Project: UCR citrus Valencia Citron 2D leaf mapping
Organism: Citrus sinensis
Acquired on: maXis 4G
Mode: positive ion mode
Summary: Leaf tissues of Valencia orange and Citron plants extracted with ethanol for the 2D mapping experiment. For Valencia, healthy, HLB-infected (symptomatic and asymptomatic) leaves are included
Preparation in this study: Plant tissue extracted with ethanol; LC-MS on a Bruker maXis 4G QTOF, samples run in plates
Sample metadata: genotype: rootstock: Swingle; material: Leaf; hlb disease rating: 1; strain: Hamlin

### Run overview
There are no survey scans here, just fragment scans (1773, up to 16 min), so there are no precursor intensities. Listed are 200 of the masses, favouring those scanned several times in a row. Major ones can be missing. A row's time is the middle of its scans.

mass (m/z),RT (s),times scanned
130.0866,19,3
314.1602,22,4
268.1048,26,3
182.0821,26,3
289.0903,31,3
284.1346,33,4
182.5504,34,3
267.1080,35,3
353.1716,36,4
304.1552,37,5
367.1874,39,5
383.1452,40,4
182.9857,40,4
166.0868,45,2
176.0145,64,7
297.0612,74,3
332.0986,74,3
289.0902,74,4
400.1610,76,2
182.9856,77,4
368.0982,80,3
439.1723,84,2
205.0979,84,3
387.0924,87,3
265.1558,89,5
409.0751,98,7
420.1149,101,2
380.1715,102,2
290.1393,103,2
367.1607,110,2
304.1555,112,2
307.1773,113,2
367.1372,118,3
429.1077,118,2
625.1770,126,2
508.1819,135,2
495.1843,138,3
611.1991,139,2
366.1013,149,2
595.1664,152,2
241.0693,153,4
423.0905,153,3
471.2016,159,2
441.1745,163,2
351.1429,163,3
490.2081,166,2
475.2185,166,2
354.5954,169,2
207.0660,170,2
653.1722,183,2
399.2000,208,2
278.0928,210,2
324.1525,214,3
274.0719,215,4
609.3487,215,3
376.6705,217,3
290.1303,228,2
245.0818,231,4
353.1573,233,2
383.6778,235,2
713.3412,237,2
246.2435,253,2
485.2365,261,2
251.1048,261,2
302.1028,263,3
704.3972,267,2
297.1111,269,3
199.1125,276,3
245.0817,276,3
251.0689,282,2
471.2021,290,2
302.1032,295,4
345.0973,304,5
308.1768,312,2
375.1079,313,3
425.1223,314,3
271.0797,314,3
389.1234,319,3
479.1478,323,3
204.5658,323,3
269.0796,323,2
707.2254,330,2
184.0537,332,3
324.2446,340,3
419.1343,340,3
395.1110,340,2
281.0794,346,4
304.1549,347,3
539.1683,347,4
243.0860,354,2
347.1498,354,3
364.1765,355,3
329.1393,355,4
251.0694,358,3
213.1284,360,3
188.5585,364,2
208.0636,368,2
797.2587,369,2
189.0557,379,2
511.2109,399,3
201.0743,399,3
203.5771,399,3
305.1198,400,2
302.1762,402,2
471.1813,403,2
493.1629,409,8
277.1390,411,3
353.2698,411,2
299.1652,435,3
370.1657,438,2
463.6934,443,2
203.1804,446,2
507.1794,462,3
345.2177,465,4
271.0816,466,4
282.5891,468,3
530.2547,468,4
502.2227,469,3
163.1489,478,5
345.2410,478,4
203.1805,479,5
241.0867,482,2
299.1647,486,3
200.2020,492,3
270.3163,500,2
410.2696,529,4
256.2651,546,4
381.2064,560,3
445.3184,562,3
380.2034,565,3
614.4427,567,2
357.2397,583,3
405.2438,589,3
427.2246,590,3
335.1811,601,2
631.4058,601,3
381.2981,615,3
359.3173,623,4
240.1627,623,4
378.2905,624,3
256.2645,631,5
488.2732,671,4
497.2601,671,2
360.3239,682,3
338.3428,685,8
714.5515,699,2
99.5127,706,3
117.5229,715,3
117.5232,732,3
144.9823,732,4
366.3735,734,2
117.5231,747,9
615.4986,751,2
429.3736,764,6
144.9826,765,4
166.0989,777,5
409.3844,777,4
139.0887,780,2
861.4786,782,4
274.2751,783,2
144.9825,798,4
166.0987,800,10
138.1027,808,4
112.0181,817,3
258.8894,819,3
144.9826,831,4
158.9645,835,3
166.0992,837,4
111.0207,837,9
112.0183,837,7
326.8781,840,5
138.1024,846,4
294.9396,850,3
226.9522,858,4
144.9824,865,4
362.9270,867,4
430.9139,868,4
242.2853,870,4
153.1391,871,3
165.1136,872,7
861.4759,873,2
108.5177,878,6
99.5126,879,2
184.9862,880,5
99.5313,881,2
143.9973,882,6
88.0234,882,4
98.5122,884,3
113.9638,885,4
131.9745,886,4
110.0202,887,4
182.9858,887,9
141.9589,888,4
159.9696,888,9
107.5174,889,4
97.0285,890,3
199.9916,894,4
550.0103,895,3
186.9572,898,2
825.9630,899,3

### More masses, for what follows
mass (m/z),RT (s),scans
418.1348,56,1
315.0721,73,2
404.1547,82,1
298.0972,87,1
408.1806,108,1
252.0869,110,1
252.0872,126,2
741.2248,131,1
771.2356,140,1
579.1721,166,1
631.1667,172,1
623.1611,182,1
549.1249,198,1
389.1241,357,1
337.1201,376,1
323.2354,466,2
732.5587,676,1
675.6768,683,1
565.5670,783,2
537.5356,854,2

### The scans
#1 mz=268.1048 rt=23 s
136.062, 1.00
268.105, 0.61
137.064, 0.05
Likely Adenosine, Nc1ncnc2c1ncn2C1OC(CO)C(O)C1O (C10H13N5O4, [M+H]+). (p = 0.76).
Structure candidates for C10H13N5O4 [M+H]+, most likely first:
- Adenosine, Nc1ncnc2c1ncn2C1OC(CO)C(O)C1O: 0.76
- something else: 0.24
Peak assignments:
- 136.062: C5H6N5+ protonated adenine
- 268.105: C10H14N5O4+ (precursor)

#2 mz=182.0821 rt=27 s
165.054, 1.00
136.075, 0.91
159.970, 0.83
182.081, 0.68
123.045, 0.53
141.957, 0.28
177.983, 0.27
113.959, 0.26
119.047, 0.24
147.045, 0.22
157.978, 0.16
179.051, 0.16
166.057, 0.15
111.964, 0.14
Likely Tyrosine, NC(Cc1ccc(O)cc1)C(=O)O (C9H11NO3, [M+H]+).

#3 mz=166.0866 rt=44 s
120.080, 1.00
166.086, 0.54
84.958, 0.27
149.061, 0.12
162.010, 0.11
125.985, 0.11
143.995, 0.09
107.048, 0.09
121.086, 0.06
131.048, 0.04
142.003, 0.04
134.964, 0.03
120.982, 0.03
[M+H]+ of C9H11NO2: Phenylalanine, NC(Cc1ccccc1)C(=O)O. This scan alone may not settle the call. (p = 0.91).
Structure candidates for C9H11NO2 [M+H]+, most likely first:
- Phenylalanine, NC(Cc1ccccc1)C(=O)O: 0.91
- something else: 0.09
Peak assignments:
- 107.048: C7H7O+ loss of C2H5NO
- 120.080: C8H10N+ phenylalanine immonium
- 149.061: C9H9O2+ loss of NH3
- 166.086: C9H12NO2+ (precursor)

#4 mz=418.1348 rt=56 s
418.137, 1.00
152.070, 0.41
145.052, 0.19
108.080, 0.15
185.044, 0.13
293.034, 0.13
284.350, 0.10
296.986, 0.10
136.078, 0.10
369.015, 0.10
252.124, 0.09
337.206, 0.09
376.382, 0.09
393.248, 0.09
Tentatively Cc1ncc(COC2OC(COC(=O)CC(=O)O)C(O)C(O)C2O)c(CO)c1O or a related isomer (C17H23NO11, [M+H]+). This scan alone may not settle the call. (p = 0.66).
Peak assignments:
- 108.080: C7H10N+
- 152.070: C8H10NO2+
- 185.044: C8H9O5+
- 252.124: C13H18NO4+
- 418.137: C17H24NO11+ (precursor)

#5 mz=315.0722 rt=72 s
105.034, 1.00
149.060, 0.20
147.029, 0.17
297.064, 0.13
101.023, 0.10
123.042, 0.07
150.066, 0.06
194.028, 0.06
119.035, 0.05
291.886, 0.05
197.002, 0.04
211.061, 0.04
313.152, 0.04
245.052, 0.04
Tentatively 2-benzoyloxy-3,4,5-trihydroxyhexanedioic acid, O=C(OC(C(=O)O)C(O)C(O)C(O)C(=O)O)c1ccccc1 (C13H14O9, [M+H]+). (p = 0.60).
Structure candidates for C13H14O9 [M+H]+, most likely first:
- 2-benzoyloxy-3,4,5-trihydroxyhexanedioic acid, O=C(OC(C(=O)O)C(O)C(O)C(O)C(=O)O)c1ccccc1: 0.60
- something else: 0.40
Peak assignments:
- 101.023: C4H5O3+
- 105.034: C7H5O+
- 119.035: C4H7O4+
- 123.042: C7H7O2+
- 147.029: C5H7O5+
- 149.060: C9H9O2+
- 211.061: C10H11O5+

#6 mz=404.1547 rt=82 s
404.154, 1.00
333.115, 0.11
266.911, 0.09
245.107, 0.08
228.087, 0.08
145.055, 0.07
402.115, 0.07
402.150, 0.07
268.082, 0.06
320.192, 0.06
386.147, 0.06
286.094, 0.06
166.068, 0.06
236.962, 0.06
Tentatively Zeatin-o-glucoside, CC(=CCNc1ncnc2nc[nH]c12)COC1OC(CO)C(O)C(O)C1O or a related isomer (C16H23N5O6, [M+Na]+). This ion alone may not settle the call. (p = 0.62).
Peak assignments:
- 286.094: C13H12N5O3+
- 333.115: C13H18N4NaO5+ loss of C3H5NO
- 404.154: C16H23N5NaO6+ (precursor)

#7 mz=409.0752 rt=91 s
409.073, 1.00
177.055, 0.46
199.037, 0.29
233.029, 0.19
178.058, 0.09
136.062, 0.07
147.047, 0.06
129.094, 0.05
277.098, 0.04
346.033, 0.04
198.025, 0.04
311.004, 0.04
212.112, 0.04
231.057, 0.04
Likely O-Feruloylgalactaric acid, COc1cc(C=CC(=O)OC(C(=O)O)C(O)C(O)C(O)C(=O)O)ccc1O (C16H18O11, [M+Na]+). (p = 0.80). Likely class: Organooxygen compounds. This scan alone may not settle the call.
Structure candidates for C16H18O11 [M+Na]+, most likely first:
- O-Feruloylgalactaric acid, COc1cc(C=CC(=O)OC(C(=O)O)C(O)C(O)C(O)C(=O)O)ccc1O: 0.80
- something else: 0.20
Peak assignments:
- 177.055: C10H9O3+ feruloyl acylium
- 311.004: C12H7O10+
- 409.073: C16H18NaO11+ (precursor)

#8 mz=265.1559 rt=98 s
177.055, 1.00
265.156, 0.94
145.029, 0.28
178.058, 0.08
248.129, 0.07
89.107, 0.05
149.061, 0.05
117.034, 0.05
C14H20N2O3, seen as [M+H]+. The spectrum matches Feruloylputrescine, COc1cc(C=CC(=O)NCCCCN)ccc1O (MSI level 2). Belongs to Phenylpropanoids and polyketides > Cinnamic acids and derivatives.
Peak assignments:
- 89.107: C4H13N2+ from *NCCCCN
- 117.034: C8H5O+
- 145.029: C9H5O2+
- 177.055: C10H9O3+ feruloyl acylium
- 248.129: C14H18NO3+ loss of NH3
- 265.156: C14H21N2O3+ (precursor)

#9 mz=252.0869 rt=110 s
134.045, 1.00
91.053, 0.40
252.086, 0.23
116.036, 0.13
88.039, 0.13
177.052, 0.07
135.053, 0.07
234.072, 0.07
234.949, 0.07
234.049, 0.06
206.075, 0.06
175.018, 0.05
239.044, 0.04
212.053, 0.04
Tentatively Phenylacetylaspartic acid, O=C(O)CC(NC(=O)Cc1ccccc1)C(=O)O or a related isomer (C12H13NO5, [M+H]+). This scan alone may not settle the call. (p = 0.53).
Structure candidates for C12H13NO5 [M+H]+, most likely first:
- Phenylacetylaspartic acid, O=C(O)CC(NC(=O)Cc1ccccc1)C(=O)O: 0.35
- something else: 0.65
Peak assignments:
- 88.039: C3H6NO2+
- 91.053: C7H7+
- 134.045: C4H8NO4+
- 252.086: C12H14NO5+ (precursor)

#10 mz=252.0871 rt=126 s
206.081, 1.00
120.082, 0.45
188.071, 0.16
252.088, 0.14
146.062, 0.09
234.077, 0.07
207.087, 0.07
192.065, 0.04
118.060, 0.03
Likely n-carboxyacetyl-d-phenylalanine, O=C(O)CC(=O)NC(Cc1ccccc1)C(=O)O (C12H13NO5, [M+H]+). (p = 0.74). Likely class: Carboxylic acids and derivatives.
Structure candidates for C12H13NO5 [M+H]+, most likely first:
- n-carboxyacetyl-d-phenylalanine, O=C(O)CC(=O)NC(Cc1ccccc1)C(=O)O: 0.74
- something else: 0.26
Peak assignments:
- 120.082: C8H10N+ phenylalanine immonium
- 188.071: C11H10NO2+ loss of CH2O2 + H2O
- 206.081: C11H12NO3+ loss of CH2O2
- 234.077: C12H12NO4+ loss of H2O
- 252.088: C12H14NO5+ (precursor)

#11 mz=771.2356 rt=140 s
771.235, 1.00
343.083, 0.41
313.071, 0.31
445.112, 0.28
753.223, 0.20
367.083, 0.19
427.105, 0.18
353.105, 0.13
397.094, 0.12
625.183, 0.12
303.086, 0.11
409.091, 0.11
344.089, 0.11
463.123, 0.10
Tentatively 7-O-[alpha-rhamnosyl-(1->2)-glucosyl]isoscoparin, COc1cc(-c2cc(=O)c3c(O)c(C4OC(CO)C(O)C(O)C4O)c(OC4OC(CO)C(O)C(O)C4OC4OC(C)C(O)C(O)C4O)cc3o2)ccc1O or a related isomer (C34H42O20, [M+H]+). (p = 0.52). Likely class: Flavonoids.
Peak assignments:
- 303.086: C16H15O6+
- 313.071: C17H13O6+
- 343.083: C18H15O7+
- 353.105: C13H21O11+
- 367.083: C20H15O7+
- 409.091: C22H17O8+
- 445.112: C22H21O10+
- 463.123: C22H23O11+
- 753.223: C34H41O19+ loss of H2O
- 771.235: C34H43O20+ (precursor)

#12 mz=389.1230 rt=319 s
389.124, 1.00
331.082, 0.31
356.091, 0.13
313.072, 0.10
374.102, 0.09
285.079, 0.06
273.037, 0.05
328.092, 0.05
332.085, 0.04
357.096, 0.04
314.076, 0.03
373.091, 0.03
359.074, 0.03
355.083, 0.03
Artemetin, COc1ccc(-c2oc3cc(OC)c(OC)c(O)c3c(=O)c2OC)cc1OC or a close isomer (C20H20O8, [M+H]+). (p = 0.96). Likely class: Flavonoids.
Structure candidates for C20H20O8 [M+H]+, most likely first:
- Artemetin, COc1ccc(-c2oc3cc(OC)c(OC)c(O)c3c(=O)c2OC)cc1OC: 0.21
- something else: 0.79
Peak assignments:
- 273.037: C14H9O6+
- 313.072: C17H13O6+ loss of C3H8O2
- 331.082: C17H15O7+ loss of C3H6O
- 355.083: C19H15O7+
- 359.074: C18H15O8+ loss of C2H6
- 373.091: C19H17O8+ loss of CH4
- 389.124: C20H21O8+ (precursor)

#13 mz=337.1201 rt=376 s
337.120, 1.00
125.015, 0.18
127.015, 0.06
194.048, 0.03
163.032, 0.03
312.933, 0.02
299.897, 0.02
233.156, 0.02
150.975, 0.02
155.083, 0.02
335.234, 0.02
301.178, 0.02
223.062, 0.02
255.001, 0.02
Likely Fenbuconazole, N#CC(CCc1ccc(Cl)cc1)(Cn1cncn1)c1ccccc1 (C19H17ClN4, [M+H]+).

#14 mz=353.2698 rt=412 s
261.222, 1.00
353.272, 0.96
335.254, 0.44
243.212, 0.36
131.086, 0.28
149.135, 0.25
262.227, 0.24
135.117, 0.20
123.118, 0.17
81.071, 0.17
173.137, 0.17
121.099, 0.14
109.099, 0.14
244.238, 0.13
A weak lead: MG 18:3, C21H36O4, [M+H]+. (p = 0.58).
Peak assignments:
- 81.071: C6H9+
- 123.118: C9H15+
- 131.086: C10H11+
- 135.117: C10H15+
- 243.212: C18H27+
- 261.222: C18H29O+ loss of C3H8O3
- 353.272: C21H37O4+ (precursor)

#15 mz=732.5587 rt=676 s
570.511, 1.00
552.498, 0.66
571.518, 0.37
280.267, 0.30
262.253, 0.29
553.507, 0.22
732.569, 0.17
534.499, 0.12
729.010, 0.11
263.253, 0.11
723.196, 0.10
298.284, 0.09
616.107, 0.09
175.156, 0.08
A weak lead: HexCer 34:1;O4, C40H77NO10, [M+H]+. (p = 0.62).
Peak assignments:
- 262.253: C18H32N+
- 552.498: C34H66NO4+
- 570.511: C34H68NO5+
- 732.569: C40H78NO10+ (precursor)

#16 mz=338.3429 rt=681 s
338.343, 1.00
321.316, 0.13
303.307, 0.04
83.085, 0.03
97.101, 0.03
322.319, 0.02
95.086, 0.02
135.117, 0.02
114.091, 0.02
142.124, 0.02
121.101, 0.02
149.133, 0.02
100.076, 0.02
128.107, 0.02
FA 22:1 amide, C22H43NO, [M+H]+ (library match). Belongs to fatty acid amide.
Peak assignments:
- 83.085: C6H11+
- 95.086: C7H11+
- 97.101: C7H13+
- 100.076: C5H10NO+
- 114.091: C6H12NO+
- 121.101: C9H13+
- 128.107: C7H14NO+
- 135.117: C10H15+
- 142.124: C8H16NO+
- 149.133: C11H17+
- 303.307: C22H39+ loss of H2O + NH3
- 321.316: C22H41O+ loss of NH3
- 338.343: C22H44NO+ (precursor)

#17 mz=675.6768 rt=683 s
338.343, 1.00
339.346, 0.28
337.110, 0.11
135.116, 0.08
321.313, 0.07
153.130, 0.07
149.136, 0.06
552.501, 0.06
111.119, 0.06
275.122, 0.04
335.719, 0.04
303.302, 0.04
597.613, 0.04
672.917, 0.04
Appears at about the same time as scan 16, and together they fit one molecule, C22H43NO, as [M+H]+ there and [2M+H]+ here. Probably FA 22:1 amide, C22H43NO, as [2M+H]+. This ion alone may not settle the call. (p = 0.84).
Peak assignments:
- 135.116: C10H15+
- 321.313: C22H41O+
- 338.343: C22H44NO+

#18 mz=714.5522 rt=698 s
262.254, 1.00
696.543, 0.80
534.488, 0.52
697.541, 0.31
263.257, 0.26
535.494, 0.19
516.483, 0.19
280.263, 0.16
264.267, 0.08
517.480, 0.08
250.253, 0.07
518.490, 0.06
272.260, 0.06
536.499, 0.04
A weak lead: HexCer 34:2;O3, C40H75NO9, [M+H]+. (p = 0.51).
Peak assignments:
- 250.253: C17H32N+
- 262.254: C18H32N+
- 264.267: C18H34N+
- 272.260: C16H34NO2+
- 280.263: C18H34NO+
- 518.490: C34H64NO2+
- 534.488: C34H64NO3+
- 696.543: C40H74NO8+ loss of H2O

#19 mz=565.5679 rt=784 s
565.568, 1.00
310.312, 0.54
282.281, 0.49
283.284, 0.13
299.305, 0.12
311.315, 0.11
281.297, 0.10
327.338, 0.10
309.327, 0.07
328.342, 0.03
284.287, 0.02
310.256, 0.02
[M+H]+ of C36H72N2O2; probably N-[2-(hexadecanoylamino)ethyl]octadecanamide, CCCCCCCCCCCCCCCCCC(=O)NCCNC(=O)CCCCCCCCCCCCCCC or a near isomer. (p = 0.73). Likely class: Fatty Acyls.
Peak assignments:
- 281.297: C18H37N2+
- 282.281: C18H36NO+
- 299.305: C18H39N2O+
- 309.327: C20H41N2+
- 310.312: C20H40NO+
- 327.338: C20H43N2O+
- 565.568: C36H73N2O2+ (precursor)

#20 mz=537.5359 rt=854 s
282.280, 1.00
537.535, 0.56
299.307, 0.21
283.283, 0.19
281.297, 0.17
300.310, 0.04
Tentatively N-[2-(hexadecanoylamino)ethyl]hexadecanamide, CCCCCCCCCCCCCCCC(=O)NCCNC(=O)CCCCCCCCCCCCCCC or a related isomer (C34H68N2O2, [M+H]+). (p = 0.68). Likely class: Fatty Acyls.
Peak assignments:
- 281.297: C18H37N2+
- 282.280: C18H36NO+
- 299.307: C18H39N2O+
- 537.535: C34H69N2O2+ (precursor)

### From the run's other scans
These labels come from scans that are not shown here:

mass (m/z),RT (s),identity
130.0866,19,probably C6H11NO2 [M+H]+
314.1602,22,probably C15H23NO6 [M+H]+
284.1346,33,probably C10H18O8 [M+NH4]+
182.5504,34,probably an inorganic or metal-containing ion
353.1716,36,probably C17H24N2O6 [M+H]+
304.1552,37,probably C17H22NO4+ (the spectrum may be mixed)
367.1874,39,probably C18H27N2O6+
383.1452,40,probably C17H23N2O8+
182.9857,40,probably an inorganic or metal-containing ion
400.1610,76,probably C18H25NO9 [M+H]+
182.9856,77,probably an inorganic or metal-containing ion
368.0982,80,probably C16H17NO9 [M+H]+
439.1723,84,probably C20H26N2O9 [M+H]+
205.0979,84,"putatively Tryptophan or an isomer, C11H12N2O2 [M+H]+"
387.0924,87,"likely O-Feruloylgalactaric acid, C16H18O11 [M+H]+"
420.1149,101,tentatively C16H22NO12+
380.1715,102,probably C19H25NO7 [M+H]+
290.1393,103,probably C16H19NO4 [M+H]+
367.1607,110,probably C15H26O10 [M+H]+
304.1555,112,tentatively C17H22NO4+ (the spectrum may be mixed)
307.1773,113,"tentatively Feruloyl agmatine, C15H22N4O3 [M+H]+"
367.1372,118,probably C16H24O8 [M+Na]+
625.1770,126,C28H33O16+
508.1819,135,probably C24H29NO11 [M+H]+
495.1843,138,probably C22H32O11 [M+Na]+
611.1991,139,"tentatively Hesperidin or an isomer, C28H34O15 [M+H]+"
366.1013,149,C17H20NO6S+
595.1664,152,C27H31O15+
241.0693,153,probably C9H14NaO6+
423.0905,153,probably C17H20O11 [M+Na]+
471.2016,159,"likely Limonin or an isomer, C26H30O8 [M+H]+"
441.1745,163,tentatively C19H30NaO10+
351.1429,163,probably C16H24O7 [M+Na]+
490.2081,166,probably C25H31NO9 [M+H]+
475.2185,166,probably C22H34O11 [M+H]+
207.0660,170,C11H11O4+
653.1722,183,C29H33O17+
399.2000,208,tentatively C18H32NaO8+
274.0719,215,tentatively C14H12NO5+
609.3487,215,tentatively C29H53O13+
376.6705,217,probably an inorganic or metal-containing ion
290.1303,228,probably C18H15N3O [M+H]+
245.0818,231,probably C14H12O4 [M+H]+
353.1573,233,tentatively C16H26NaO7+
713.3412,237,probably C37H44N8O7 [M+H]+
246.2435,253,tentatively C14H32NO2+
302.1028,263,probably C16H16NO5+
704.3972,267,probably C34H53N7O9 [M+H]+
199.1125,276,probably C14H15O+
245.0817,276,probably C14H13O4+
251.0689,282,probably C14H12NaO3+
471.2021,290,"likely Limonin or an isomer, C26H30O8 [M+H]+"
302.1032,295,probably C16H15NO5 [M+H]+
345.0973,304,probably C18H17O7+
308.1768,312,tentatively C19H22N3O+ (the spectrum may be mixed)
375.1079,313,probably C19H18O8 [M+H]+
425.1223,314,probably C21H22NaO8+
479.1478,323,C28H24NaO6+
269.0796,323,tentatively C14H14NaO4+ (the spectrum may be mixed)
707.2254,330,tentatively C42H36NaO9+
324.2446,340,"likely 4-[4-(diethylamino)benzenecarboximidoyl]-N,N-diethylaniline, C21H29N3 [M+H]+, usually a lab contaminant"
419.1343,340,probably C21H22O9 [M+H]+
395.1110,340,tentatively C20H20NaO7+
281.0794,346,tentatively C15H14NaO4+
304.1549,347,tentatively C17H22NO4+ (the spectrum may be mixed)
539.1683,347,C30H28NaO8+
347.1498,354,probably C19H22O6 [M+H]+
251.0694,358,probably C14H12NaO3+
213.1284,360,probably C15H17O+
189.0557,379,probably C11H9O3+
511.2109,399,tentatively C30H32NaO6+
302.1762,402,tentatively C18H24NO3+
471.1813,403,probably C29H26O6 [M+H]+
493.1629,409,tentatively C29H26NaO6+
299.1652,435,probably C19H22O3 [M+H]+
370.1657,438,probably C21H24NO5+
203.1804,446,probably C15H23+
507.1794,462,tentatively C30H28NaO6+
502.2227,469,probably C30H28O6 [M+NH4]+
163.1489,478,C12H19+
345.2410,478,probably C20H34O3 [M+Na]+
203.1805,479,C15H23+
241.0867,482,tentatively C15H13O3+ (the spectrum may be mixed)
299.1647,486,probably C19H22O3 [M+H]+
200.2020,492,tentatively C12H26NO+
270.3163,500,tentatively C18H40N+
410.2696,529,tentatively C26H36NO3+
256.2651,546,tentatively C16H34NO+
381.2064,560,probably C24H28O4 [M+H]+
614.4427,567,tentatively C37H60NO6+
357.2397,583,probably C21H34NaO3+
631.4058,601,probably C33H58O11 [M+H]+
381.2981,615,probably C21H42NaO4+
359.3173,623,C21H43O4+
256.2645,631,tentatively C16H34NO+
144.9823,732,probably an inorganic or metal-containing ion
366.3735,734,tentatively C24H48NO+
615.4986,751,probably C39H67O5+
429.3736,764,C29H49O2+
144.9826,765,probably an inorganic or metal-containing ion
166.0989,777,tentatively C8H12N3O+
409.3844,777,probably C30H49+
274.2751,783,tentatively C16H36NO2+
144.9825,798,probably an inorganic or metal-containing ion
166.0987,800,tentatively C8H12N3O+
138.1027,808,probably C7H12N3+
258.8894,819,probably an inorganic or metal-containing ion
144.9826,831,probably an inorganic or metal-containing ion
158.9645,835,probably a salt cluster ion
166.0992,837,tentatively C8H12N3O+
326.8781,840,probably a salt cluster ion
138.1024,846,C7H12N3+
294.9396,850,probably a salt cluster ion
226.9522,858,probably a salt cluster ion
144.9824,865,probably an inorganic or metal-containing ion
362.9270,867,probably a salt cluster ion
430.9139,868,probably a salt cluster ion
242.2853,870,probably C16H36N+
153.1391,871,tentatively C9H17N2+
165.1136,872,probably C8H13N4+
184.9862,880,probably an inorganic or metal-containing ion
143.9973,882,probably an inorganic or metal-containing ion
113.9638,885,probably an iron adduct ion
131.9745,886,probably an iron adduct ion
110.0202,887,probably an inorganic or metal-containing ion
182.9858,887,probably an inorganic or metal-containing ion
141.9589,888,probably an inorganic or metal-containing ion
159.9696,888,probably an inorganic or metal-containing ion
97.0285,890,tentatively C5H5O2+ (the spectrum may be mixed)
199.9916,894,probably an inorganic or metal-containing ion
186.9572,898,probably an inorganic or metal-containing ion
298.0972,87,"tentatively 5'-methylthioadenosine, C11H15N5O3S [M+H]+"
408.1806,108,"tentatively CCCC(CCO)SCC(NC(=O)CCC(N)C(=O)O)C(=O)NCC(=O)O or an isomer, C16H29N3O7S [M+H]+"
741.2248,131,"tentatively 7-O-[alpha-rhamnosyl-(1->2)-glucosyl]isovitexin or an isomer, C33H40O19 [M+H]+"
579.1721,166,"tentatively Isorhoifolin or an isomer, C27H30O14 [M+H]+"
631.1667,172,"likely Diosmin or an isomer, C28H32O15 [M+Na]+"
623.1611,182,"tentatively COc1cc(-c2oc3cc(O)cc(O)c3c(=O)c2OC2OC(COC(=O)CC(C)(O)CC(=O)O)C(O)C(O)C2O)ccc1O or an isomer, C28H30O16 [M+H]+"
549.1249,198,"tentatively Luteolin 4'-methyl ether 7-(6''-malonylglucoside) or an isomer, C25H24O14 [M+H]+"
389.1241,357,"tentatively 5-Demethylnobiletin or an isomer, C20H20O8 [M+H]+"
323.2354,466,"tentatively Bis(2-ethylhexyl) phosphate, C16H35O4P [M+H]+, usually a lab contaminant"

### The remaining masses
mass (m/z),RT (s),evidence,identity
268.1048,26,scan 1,"likely Adenosine, C10H13N5O4 [M+H]+"
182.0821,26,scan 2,"likely Tyrosine, C9H11NO3 [M+H]+"
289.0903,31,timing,probably [M+Na]+ of the molecule that gives 284.1346 (C10H18O8)
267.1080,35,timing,probably [M+H]+ of the molecule that gives 284.1346 (C10H18O8)
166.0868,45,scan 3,"likely Phenylalanine, C9H11NO2 [M+H]+"
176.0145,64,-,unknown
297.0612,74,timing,probably [M+H-H2O]+ of the molecule that gives 315.0721 (C13H14O9)
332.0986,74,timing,probably [M+NH4]+ of the molecule that gives 315.0721 (C13H14O9)
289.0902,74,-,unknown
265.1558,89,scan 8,"putatively Feruloylputrescine, C14H20N2O3 [M+H]+"
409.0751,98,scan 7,"likely O-Feruloylgalactaric acid, C16H18O11 [M+Na]+"
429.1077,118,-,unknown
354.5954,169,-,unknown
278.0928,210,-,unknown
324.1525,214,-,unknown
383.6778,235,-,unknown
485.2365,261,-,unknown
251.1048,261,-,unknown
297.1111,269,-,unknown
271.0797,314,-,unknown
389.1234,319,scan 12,"Artemetin or an isomer, C20H20O8 [M+H]+"
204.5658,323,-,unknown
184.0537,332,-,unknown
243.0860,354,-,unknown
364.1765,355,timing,probably [M+NH4]+ of the molecule that gives 347.1498 (C19H22O6)
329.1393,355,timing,probably [M+H-H2O]+ of the molecule that gives 347.1498 (C19H22O6)
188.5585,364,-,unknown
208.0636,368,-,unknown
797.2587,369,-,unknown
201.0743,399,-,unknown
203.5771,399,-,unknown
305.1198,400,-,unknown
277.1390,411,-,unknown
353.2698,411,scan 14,"tentatively MG 18:3, C21H36O4 [M+H]+"
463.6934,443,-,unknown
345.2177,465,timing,"probably [M+Na]+ of the molecule that gives 323.2354 (tentatively Bis(2-ethylhexyl) phosphate), usually a lab contaminant"
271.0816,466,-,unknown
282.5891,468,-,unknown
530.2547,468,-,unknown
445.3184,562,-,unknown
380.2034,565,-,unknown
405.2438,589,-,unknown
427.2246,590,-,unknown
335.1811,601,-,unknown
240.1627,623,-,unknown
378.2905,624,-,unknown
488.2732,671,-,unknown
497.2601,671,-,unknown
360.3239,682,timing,"probably [M+Na]+ of the molecule that gives 338.3428 (putatively FA 22:1 amide), usually a lab contaminant"
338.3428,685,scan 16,"putatively FA 22:1 amide, C22H43NO [M+H]+, usually a lab contaminant"
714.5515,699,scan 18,"tentatively HexCer 34:2;O3, C40H75NO9 [M+H]+"
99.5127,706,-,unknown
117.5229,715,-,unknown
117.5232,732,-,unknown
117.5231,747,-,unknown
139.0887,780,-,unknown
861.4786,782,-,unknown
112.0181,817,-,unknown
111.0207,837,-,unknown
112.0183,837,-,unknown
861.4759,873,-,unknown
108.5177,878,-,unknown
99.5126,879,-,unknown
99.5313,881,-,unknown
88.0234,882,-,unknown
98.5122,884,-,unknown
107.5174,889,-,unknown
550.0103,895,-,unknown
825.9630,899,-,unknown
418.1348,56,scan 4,"tentatively Cc1ncc(COC2OC(COC(=O)CC(=O)O)C(O)C(O)C2O)c(CO)c1O or an isomer, C17H23NO11 [M+H]+"
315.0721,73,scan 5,"tentatively 2-benzoyloxy-3,4,5-trihydroxyhexanedioic acid, C13H14O9 [M+H]+"
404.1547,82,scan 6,"tentatively Zeatin-o-glucoside or an isomer, C16H23N5O6 [M+Na]+"
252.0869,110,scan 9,"tentatively Phenylacetylaspartic acid or an isomer, C12H13NO5 [M+H]+"
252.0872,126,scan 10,"likely n-carboxyacetyl-d-phenylalanine, C12H13NO5 [M+H]+"
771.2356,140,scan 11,"tentatively 7-O-[alpha-rhamnosyl-(1->2)-glucosyl]isoscoparin or an isomer, C34H42O20 [M+H]+"
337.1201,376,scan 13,"likely Fenbuconazole, C19H17ClN4 [M+H]+"
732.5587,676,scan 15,"tentatively HexCer 34:1;O4, C40H77NO10 [M+H]+"
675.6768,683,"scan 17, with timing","probably [2M+H]+ of the molecule that gives 338.3428 (putatively FA 22:1 amide), usually a lab contaminant"
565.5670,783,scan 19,"likely N-[2-(hexadecanoylamino)ethyl]octadecanamide or an isomer, C36H72N2O2 [M+H]+, usually a lab contaminant"
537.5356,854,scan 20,"tentatively N-[2-(hexadecanoylamino)ethyl]hexadecanamide or an isomer, C34H68N2O2 [M+H]+, usually a lab contaminant"

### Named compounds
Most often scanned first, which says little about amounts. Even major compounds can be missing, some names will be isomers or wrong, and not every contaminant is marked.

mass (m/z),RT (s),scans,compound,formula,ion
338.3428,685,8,"putatively FA 22:1 amide, usually a lab contaminant",C22H43NO,[M+H]+
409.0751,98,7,likely O-Feruloylgalactaric acid,C16H18O11,[M+Na]+
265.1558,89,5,putatively Feruloylputrescine,C14H20N2O3,[M+H]+
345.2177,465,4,"tentatively Bis(2-ethylhexyl) phosphate, usually a lab contaminant",C16H35O4P,probably [M+Na]+
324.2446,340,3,"likely 4-[4-(diethylamino)benzenecarboximidoyl]-N,N-diethylaniline, usually a lab contaminant",C21H29N3,[M+H]+
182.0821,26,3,likely Tyrosine,C9H11NO3,[M+H]+
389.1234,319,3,Artemetin or an isomer,C20H20O8,[M+H]+
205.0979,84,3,putatively Tryptophan or an isomer,C11H12N2O2,[M+H]+
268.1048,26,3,likely Adenosine,C10H13N5O4,[M+H]+
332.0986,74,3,"tentatively 2-benzoyloxy-3,4,5-trihydroxyhexanedioic acid",C13H14O9,probably [M+NH4]+
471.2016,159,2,likely Limonin or an isomer,C26H30O8,[M+H]+
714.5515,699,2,tentatively HexCer 34:2;O3,C40H75NO9,[M+H]+
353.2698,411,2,tentatively MG 18:3,C21H36O4,[M+H]+
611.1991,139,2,tentatively Hesperidin or an isomer,C28H34O15,[M+H]+
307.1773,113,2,tentatively Feruloyl agmatine,C15H22N4O3,[M+H]+
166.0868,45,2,likely Phenylalanine,C9H11NO2,[M+H]+
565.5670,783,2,"likely N-[2-(hexadecanoylamino)ethyl]octadecanamide or an isomer, usually a lab contaminant",C36H72N2O2,[M+H]+
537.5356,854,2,"tentatively N-[2-(hexadecanoylamino)ethyl]hexadecanamide or an isomer, usually a lab contaminant",C34H68N2O2,[M+H]+
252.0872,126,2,likely n-carboxyacetyl-d-phenylalanine,C12H13NO5,[M+H]+
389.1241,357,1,tentatively 5-Demethylnobiletin or an isomer,C20H20O8,[M+H]+
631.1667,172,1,likely Diosmin or an isomer,C28H32O15,[M+Na]+
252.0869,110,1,tentatively Phenylacetylaspartic acid or an isomer,C12H13NO5,[M+H]+
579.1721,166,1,tentatively Isorhoifolin or an isomer,C27H30O14,[M+H]+
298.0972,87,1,tentatively 5'-methylthioadenosine,C11H15N5O3S,[M+H]+
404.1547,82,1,tentatively Zeatin-o-glucoside or an isomer,C16H23N5O6,[M+Na]+
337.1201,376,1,likely Fenbuconazole,C19H17ClN4,[M+H]+
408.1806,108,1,tentatively CCCC(CCO)SCC(NC(=O)CCC(N)C(=O)O)C(=O)NCC(=O)O or an isomer,C16H29N3O7S,[M+H]+
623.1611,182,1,tentatively COc1cc(-c2oc3cc(O)cc(O)c3c(=O)c2OC2OC(COC(=O)CC(C)(O)CC(=O)O)C(O)C(O)C2O)ccc1O or an isomer,C28H30O16,[M+H]+
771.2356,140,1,tentatively 7-O-[alpha-rhamnosyl-(1->2)-glucosyl]isoscoparin or an isomer,C34H42O20,[M+H]+
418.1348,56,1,tentatively Cc1ncc(COC2OC(COC(=O)CC(=O)O)C(O)C(O)C2O)c(CO)c1O or an isomer,C17H23NO11,[M+H]+
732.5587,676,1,tentatively HexCer 34:1;O4,C40H77NO10,[M+H]+
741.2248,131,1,tentatively 7-O-[alpha-rhamnosyl-(1->2)-glucosyl]isovitexin or an isomer,C33H40O19,[M+H]+
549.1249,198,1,tentatively Luteolin 4'-methyl ether 7-(6''-malonylglucoside) or an isomer,C25H24O14,[M+H]+